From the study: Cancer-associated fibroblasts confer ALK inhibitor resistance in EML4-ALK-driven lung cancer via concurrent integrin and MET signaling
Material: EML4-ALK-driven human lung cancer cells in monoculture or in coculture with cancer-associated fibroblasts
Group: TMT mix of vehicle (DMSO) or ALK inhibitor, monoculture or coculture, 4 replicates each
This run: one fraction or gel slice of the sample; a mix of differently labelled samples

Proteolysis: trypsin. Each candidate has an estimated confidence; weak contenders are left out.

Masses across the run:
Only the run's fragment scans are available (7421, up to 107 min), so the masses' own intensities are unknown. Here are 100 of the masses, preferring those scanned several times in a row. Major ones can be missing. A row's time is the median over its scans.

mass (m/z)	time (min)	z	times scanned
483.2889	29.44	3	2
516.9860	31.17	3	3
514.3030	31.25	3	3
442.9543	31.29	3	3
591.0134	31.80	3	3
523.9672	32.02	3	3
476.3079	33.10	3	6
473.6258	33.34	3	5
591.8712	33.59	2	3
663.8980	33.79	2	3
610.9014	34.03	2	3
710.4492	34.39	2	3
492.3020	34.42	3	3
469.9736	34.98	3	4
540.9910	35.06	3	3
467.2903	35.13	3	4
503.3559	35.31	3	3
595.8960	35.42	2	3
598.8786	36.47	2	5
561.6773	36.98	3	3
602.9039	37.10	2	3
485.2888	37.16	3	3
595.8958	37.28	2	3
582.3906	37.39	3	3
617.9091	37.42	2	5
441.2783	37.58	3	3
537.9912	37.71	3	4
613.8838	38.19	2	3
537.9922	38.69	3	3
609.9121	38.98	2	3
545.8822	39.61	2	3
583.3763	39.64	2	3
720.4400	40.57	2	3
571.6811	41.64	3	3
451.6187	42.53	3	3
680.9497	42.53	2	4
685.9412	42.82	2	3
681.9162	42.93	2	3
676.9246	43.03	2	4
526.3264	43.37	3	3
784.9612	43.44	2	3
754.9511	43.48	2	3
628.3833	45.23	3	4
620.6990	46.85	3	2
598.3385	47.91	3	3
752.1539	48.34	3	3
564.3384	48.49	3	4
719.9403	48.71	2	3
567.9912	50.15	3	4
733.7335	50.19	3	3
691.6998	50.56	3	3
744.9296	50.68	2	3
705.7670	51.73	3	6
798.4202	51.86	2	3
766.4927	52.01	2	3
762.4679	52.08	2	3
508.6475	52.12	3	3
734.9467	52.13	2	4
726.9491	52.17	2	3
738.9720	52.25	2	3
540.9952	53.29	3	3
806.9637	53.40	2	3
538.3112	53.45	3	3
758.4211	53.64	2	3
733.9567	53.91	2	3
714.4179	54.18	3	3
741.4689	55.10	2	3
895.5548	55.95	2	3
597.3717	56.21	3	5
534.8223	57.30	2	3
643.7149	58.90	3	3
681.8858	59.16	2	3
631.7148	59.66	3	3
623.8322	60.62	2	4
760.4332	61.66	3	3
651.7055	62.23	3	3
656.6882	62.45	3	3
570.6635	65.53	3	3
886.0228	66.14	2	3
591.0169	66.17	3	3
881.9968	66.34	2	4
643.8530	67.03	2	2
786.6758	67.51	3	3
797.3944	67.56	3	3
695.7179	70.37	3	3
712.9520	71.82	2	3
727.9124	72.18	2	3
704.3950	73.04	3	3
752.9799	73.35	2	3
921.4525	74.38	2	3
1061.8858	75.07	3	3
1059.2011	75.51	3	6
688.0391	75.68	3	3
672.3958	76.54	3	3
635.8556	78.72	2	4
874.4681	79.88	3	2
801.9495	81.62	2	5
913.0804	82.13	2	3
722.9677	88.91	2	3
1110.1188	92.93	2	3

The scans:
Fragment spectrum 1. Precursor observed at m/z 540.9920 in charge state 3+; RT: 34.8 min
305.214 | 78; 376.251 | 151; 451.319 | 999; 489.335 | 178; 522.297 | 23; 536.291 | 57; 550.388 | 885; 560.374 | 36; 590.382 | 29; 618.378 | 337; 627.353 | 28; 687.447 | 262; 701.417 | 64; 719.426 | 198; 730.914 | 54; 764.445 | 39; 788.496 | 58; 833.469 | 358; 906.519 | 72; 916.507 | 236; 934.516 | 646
First choice: [TMTpro]-ALETNTHVK[TMTpro], probability 0.99
Protein: Tropomodulin-2 (TMOD2, Q9NZR1) (or a close relative)
Fragment annotation: 305.214 [cleaved tag], 376.251 [b1], 451.319 [y1], 489.335 [b2], 536.291 [b7²⁺], 550.388 [y2], 590.382 [a3], 618.378 [b3], 687.447 [y3], 701.417 [b4-H2O], 719.426 [b4], 788.496 [y4], 833.469 [b5], 906.519 [a6], 916.507 [b6-H2O], 934.516 [b6]

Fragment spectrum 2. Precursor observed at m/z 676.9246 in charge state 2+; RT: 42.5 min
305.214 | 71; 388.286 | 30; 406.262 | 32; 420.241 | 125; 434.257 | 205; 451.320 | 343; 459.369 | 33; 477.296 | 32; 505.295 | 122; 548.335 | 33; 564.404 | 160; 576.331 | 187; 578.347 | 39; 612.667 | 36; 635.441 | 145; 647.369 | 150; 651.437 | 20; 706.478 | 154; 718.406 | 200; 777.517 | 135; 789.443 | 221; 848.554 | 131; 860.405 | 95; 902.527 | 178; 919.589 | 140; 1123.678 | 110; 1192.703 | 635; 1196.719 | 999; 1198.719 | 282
First choice: [TMTpro]-EAAAAALK[TMTpro], probability 0.99
Protein: NAD(P)H dehydrogenase [quinone] 1 (NQO1, P15559)
Fragment annotation: 305.214 [cleaved tag], 406.262 [a1], 434.257 [b1], 451.320 [y1], 477.296 [a2], 505.295 [b2], 548.335 [a3], 564.404 [y2], 576.331 [b3], 635.441 [y3], 647.369 [b4], 706.478 [y4], 718.406 [b5], 777.517 [y5], 789.443 [b6], 848.554 [y6], 902.527 [b7], 919.589 [y7]

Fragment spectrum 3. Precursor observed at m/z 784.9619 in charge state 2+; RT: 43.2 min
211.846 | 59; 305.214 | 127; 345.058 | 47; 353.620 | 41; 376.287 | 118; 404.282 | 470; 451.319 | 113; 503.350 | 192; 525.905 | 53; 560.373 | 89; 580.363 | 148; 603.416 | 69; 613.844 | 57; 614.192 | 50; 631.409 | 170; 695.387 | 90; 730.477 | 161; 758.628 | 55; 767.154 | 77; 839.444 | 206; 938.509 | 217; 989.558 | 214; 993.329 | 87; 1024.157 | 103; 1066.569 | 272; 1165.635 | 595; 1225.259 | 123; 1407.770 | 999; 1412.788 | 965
First choice: [TMTpro]-VVGAVGSDEK[TMTpro], probability 0.99
Protein: Prostaglandin reductase 1 (PTGR1, Q14914)
Fragment annotation: 305.214 [cleaved tag], 376.287 [a1], 404.282 [b1], 451.319 [y1], 503.350 [b2], 560.373 [b3], 580.363 [y2], 603.416 [a4], 631.409 [b4], 695.387 [y3], 730.477 [b5], 839.444 [y5], 938.509 [y6], 989.558 [b8], 1066.569 [y8], 1165.635 [y9]

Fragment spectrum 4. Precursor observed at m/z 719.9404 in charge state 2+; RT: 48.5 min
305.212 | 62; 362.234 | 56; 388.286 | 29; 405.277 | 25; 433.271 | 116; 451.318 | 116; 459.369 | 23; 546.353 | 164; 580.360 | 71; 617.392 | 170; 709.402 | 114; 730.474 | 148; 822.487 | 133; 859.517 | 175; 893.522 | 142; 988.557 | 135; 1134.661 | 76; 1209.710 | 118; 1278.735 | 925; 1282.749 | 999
First choice: [TMTpro]-GALALEEK[TMTpro], probability 0.99
Protein: Myosin-9 (MYH9, P35579)
Fragment annotation: 305.212 [cleaved tag], 362.234 [b1], 405.277 [a2], 433.271 [b2], 451.318 [y1], 546.353 [b3], 580.360 [y2], 617.392 [b4], 709.402 [y3], 730.474 [b5], 822.487 [y4], 859.517 [b6], 893.522 [y5], 988.557 [b7]

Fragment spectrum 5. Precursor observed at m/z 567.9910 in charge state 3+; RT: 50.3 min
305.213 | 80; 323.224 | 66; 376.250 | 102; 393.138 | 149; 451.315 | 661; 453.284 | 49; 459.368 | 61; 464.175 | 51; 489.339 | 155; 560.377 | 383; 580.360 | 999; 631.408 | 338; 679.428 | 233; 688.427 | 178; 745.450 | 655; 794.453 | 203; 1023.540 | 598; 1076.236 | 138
First choice: [TMTpro]-ALAAGGYDVEK[TMTpro], probability 0.90
Protein: Histone H1.5 (H1-5, P16401)
Fragment annotation: 305.213 [cleaved tag], 376.250 [b1], 393.138 [GGYD internal], 451.315 [y1], 580.360 [y2], 631.408 [b4], 679.428 [y3], 688.427 [b5], 745.450 [b6], 794.453 [y4], 1023.540 [b8]

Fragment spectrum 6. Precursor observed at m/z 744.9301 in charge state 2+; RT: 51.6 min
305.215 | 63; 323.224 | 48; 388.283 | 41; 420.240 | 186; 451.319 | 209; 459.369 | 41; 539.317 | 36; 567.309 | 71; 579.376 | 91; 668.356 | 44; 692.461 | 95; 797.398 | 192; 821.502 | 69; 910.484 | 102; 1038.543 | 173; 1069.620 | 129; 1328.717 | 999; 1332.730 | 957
First choice: [TMTpro]-DFTELQK[TMTpro], probability 0.99
Protein: Microtubule-actin cross-linking factor 1, isoforms 1/2/3/4/5 (MACF1, Q9UPN3)
Fragment annotation: 305.215 [cleaved tag], 420.240 [b1], 451.319 [y1], 539.317 [a2], 567.309 [b2], 579.376 [y2], 668.356 [b3], 692.461 [y3], 797.398 [b4], 821.502 [y4], 910.484 [b5], 1038.543 [b6], 1069.620 [y6]

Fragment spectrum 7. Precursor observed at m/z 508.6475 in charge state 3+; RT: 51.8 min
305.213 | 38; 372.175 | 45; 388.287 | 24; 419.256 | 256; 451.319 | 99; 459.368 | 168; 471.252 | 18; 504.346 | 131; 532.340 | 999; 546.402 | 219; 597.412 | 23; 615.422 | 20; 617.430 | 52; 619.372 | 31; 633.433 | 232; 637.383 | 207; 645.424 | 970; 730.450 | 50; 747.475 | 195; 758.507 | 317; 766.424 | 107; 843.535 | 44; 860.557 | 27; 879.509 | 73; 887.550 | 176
First choice: [TMTpro]-NIILEEGK[TMTpro], probability 0.99
Protein: Cofilin-1 (CFL1, P23528)
Fragment annotation: 305.213 [cleaved tag], 372.175 [LEE internal], 419.256 [b1], 451.319 [y1], 504.346 [a2], 532.340 [b2], 617.430 [a3], 619.372 [y3-H2O], 637.383 [y3], 645.424 [b3], 758.507 [b4], 766.424 [y4], 879.509 [y5], 887.550 [b5]

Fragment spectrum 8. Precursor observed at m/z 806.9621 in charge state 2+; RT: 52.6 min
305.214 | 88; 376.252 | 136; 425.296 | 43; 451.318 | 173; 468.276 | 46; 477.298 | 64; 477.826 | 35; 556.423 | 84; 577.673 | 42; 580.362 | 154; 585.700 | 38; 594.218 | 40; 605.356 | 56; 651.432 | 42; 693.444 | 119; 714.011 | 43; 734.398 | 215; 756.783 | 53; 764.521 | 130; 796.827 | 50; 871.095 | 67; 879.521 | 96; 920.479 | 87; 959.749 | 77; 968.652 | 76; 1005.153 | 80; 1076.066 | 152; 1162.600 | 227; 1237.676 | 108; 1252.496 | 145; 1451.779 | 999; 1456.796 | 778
First choice: [TMTpro]-ATQEWLEK[TMTpro], probability 0.99
Protein: Nuclear mitotic apparatus protein 1 (NUMA1, Q14980)
Fragment annotation: 305.214 [cleaved tag], 376.252 [b1], 451.318 [y1], 477.298 [b2], 580.362 [y2], 605.356 [b3], 693.444 [y3], 734.398 [b4], 879.521 [y4], 920.479 [b5], 1162.600 [b7], 1237.676 [y7]

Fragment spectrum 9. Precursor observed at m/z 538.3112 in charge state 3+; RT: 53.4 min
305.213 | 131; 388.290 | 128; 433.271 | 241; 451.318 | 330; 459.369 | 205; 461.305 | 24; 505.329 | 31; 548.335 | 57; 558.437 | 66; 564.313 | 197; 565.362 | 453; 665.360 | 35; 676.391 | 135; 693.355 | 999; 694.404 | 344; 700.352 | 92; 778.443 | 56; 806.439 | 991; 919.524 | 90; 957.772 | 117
First choice: [TMTpro]-QMELLENK[TMTpro], probability 0.99
Protein: Protein HTATIP2 (HTATIP2, Q9BUP3)
Fragment annotation: 305.213 [cleaved tag], 433.271 [b1], 451.318 [y1], 548.335 [y2-NH3], 564.313 [b2], 565.362 [y2], 665.360 [a3], 676.391 [y3-H2O], 693.355 [b3], 694.404 [y3], 778.443 [a4], 806.439 [b4], 919.524 [b5]

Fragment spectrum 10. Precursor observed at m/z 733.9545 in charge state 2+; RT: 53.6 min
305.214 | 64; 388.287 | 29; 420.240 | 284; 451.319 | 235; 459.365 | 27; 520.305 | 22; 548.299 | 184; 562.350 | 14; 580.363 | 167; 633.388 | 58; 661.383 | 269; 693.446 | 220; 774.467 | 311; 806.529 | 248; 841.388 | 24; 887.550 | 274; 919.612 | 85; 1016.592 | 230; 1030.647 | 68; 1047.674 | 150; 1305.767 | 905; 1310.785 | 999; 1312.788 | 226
First choice: [TMTpro]-DQLLLEK[TMTpro], probability 0.65 / [TMTpro]-DQILLEK[TMTpro], probability 0.35
Protein: Golgin subfamily B member 1 (GOLGB1, Q14789) (or a close relative)
Fragment annotation for the leading candidate: 305.214 [cleaved tag], 420.240 [b1], 451.319 [y1], 520.305 [a2], 548.299 [b2], 562.350 [y2-H2O], 580.363 [y2], 633.388 [a3], 661.383 [b3], 693.446 [y3], 774.467 [b4], 806.529 [y4], 887.550 [b5], 919.612 [y5], 1016.592 [b6], 1030.647 [y6-NH3], 1047.674 [y6]

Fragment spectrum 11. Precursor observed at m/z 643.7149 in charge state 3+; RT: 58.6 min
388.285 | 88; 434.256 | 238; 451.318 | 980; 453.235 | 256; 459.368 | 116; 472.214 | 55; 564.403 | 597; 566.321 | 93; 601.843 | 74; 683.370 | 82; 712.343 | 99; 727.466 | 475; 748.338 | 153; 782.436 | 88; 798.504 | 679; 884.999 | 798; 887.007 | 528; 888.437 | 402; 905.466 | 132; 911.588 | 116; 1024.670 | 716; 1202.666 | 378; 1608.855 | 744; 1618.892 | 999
First choice: [TMTpro]-EERADLIAYLK[TMTpro], probability 0.99
Protein: Cytochrome c (CYCS, P99999)
Fragment annotation: 434.256 [b1], 451.318 [y1], 453.235 [b5²⁺], 472.214 [ERAD internal], 564.403 [y2], 566.321 [b7²⁺], 601.843 [b8²⁺], 683.370 [b9²⁺], 727.466 [y3], 798.504 [y4], 888.437 [b5-NH3], 905.466 [b5], 911.588 [y5], 1024.670 [y6], 1202.666 [b8]

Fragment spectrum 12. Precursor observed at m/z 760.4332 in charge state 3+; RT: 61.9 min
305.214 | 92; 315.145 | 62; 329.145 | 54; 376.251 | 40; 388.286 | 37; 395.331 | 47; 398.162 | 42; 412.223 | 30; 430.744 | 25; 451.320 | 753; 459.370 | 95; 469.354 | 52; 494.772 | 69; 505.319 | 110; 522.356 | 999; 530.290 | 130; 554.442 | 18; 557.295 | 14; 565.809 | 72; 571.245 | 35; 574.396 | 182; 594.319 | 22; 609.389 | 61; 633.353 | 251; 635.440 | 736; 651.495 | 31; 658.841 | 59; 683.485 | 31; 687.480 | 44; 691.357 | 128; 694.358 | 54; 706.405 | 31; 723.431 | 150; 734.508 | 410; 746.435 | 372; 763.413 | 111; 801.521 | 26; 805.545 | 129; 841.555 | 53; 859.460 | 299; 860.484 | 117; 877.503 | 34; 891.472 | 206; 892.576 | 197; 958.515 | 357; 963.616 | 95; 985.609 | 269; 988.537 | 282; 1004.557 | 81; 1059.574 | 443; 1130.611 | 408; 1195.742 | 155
First choice: [TMTpro]-AEQINQAAGEASAVLAK[TMTpro], probability 0.99
Protein: Stomatin-like protein 2, mitochondrial (STOML2, Q9UJZ1)
Fragment annotation: 305.214 [cleaved tag], 329.145 [AAGE internal], 376.251 [b1], 451.320 [y1], 522.356 [y2], 633.353 [b3], 635.440 [y3], 734.508 [y4], 746.435 [b4], 805.545 [y5], 860.484 [b5], 892.576 [y6], 963.616 [y7], 988.537 [b6], 1059.574 [b7], 1130.611 [b8]

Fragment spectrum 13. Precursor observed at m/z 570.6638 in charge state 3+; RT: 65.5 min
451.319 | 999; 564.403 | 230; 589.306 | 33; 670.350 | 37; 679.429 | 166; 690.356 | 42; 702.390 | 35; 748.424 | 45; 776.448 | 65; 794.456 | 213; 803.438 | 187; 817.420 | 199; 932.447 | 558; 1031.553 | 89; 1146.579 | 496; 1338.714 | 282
First choice: TLFGRDLLDDLK[TMTpro], probability 0.99
Protein: Annexin A5 (ANXA5, P08758)
Fragment annotation: 451.319 [y1], 564.403 [y2], 679.429 [y3], 690.356 [b6], 748.424 [y10²⁺], 776.448 [y4-H2O], 794.456 [y4], 803.438 [b7], 1031.553 [b9], 1146.579 [b10]

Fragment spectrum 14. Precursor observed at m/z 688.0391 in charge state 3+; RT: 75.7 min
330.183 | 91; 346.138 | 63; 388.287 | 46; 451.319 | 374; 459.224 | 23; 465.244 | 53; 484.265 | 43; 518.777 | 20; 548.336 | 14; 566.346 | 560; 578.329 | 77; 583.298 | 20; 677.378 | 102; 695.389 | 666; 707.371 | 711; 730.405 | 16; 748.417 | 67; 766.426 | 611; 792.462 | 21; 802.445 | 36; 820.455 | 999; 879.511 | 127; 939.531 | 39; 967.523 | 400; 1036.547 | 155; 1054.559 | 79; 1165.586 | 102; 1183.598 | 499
First choice: [TMTpro]-C[Carbamidomethyl]LELFSELAEDK[TMTpro], probability 0.99
Protein: Heat shock protein HSP 90-beta (HSP90AB1, P08238)
Fragment annotation: 451.319 [y1], 465.244 [b1], 548.336 [y2-H2O], 566.346 [y2], 578.329 [b2], 677.378 [y3-H2O], 695.389 [y3], 707.371 [b3], 748.417 [y4-H2O], 766.426 [y4], 792.462 [a4], 802.445 [b4-H2O], 820.455 [b4], 879.511 [y5], 939.531 [a5], 967.523 [b5], 1036.547 [b6-H2O], 1054.559 [b6], 1165.586 [b7-H2O], 1183.598 [b7]

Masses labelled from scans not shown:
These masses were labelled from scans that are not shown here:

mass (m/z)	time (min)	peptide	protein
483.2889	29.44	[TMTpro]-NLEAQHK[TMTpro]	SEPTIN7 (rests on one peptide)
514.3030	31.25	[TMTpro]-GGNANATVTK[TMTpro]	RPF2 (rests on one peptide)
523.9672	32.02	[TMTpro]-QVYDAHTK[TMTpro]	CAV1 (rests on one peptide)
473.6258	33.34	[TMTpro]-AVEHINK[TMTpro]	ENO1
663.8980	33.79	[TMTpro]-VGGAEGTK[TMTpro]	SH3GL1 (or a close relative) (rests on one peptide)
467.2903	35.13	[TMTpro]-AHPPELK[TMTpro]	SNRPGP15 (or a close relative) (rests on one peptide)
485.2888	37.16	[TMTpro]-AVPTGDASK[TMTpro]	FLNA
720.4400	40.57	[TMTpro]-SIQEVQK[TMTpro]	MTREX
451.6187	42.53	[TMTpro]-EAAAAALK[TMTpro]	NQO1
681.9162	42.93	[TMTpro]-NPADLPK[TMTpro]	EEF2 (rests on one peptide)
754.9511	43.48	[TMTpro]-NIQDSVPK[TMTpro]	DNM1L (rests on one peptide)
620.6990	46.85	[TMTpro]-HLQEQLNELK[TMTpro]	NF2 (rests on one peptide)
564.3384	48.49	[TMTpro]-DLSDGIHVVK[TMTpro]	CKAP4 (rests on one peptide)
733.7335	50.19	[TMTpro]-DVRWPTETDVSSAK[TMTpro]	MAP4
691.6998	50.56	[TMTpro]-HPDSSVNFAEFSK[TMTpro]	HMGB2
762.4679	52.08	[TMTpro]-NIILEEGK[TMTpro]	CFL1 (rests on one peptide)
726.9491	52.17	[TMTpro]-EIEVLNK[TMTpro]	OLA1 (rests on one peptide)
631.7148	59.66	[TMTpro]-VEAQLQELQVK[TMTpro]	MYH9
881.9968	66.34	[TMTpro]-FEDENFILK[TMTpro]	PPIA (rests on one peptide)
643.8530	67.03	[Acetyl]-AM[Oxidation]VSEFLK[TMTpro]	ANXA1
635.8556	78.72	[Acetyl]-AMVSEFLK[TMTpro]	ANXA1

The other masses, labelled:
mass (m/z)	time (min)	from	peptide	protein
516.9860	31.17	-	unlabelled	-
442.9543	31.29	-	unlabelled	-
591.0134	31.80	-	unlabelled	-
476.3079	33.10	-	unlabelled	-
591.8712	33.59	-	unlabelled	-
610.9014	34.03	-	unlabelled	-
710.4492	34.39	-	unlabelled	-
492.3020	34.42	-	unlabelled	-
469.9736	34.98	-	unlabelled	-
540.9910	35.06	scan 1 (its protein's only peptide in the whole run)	[TMTpro]-ALETNTHVK[TMTpro]	TMOD2 (or a close relative) (rests on one peptide)
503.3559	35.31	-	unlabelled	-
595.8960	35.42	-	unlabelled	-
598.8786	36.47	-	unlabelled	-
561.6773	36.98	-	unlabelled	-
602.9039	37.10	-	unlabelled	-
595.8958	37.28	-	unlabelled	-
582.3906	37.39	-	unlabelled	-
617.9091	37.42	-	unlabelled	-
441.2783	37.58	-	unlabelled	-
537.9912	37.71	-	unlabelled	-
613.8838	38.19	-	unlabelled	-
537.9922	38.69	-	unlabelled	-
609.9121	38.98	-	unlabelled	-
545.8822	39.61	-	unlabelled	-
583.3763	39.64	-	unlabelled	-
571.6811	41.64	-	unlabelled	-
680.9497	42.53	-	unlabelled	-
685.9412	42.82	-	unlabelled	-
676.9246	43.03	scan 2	[TMTpro]-EAAAAALK[TMTpro]	NQO1
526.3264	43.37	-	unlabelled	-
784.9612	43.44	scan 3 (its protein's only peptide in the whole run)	[TMTpro]-VVGAVGSDEK[TMTpro]	PTGR1 (rests on one peptide)
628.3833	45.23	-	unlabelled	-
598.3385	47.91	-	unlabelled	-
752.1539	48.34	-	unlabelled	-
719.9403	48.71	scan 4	[TMTpro]-GALALEEK[TMTpro]	MYH9
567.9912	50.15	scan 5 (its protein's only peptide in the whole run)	[TMTpro]-ALAAGGYDVEK[TMTpro]	H1-5 (rests on one peptide)
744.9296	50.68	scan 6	[TMTpro]-DFTELQK[TMTpro]	MACF1
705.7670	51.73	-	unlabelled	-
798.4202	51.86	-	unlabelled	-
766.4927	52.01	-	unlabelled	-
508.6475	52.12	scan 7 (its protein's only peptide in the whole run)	[TMTpro]-NIILEEGK[TMTpro]	CFL1 (rests on one peptide)
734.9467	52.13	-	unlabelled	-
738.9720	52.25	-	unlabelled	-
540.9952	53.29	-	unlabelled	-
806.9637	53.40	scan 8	[TMTpro]-ATQEWLEK[TMTpro]	NUMA1
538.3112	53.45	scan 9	[TMTpro]-QMELLENK[TMTpro]	HTATIP2
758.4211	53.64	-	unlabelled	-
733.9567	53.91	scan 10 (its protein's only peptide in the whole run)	[TMTpro]-DQLLLEK[TMTpro] (I or L uncertain)	GOLGB1 (or a close relative) (rests on one peptide)
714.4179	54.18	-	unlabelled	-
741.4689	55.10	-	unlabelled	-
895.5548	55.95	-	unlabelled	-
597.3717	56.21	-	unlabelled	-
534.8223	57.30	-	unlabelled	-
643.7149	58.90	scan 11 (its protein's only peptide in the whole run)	[TMTpro]-EERADLIAYLK[TMTpro]	CYCS (rests on one peptide)
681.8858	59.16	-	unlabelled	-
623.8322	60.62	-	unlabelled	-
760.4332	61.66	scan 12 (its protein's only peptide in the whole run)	[TMTpro]-AEQINQAAGEASAVLAK[TMTpro]	STOML2 (rests on one peptide)
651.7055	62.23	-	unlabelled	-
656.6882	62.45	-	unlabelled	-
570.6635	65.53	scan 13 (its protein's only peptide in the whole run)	TLFGRDLLDDLK[TMTpro]	ANXA5 (rests on one peptide)
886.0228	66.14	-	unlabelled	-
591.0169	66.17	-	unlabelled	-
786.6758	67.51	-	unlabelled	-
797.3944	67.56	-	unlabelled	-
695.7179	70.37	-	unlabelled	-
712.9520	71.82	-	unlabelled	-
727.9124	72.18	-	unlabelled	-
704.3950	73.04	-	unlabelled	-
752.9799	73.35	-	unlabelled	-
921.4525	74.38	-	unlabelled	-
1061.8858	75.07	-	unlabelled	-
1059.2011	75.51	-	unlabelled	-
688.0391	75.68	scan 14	[TMTpro]-C[Carbamidomethyl]LELFSELAEDK[TMTpro]	HSP90AB1
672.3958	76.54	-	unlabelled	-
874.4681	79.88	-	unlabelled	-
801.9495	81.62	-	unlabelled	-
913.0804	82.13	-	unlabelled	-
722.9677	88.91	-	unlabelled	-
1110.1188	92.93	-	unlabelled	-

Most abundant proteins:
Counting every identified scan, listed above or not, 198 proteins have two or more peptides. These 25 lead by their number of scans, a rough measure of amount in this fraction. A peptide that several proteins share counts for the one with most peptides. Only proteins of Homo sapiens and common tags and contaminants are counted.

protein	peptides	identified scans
Neuroblast differentiation-associated protein AHNAK (AHNAK, Q09666)	16	31
Myosin-9 (MYH9, P35579)	7	22
Alpha-enolase (ENO1, P06733)	4	12
Talin-1 (TLN1, Q9Y490)	5	10
Annexin A1 (ANXA1, P04083)	3	10
Protein LYRIC (MTDH, Q86UE4)	4	9
Dystonin (DST, Q03001)	8	8
Plectin (PLEC, Q15149)	6	8
Microtubule-associated protein 4 (MAP4, P27816)	5	8
Heat shock protein HSP 90-beta (HSP90AB1, P08238)	2	8
Microtubule-actin cross-linking factor 1, isoforms 1/2/3/4/5 (MACF1, Q9UPN3)	7	7
Protein AHNAK2 (AHNAK2, Q8IVF2)	6	7
Coatomer subunit beta' (COPB2, P35606)	4	7
60 kDa heat shock protein, mitochondrial (HSPD1, P10809)	4	7
Transitional endoplasmic reticulum ATPase (VCP, P55072)	3	7
NAD(P)H dehydrogenase [quinone] 1 (NQO1, P15559)	2	7
CAP-Gly domain-containing linker protein 1 (CLIP1, P30622)	5	6
Myoferlin (MYOF, Q9NZM1)	4	6
Kinesin-1 heavy chain (KIF5B, P33176)	4	6
Stress-induced-phosphoprotein 1 (STIP1, P31948)	4	6
Vinculin (VCL, P18206)	4	6
Nuclear mitotic apparatus protein 1 (NUMA1, Q14980)	4	6
U5 small nuclear ribonucleoprotein 200 kDa helicase (SNRNP200, O75643)	4	6
Inhibitor of nuclear factor kappa-B kinase-interacting protein (IKBIP, Q70UQ0)	3	6
Protein disulfide-isomerase (P4HB, P07237)	3	6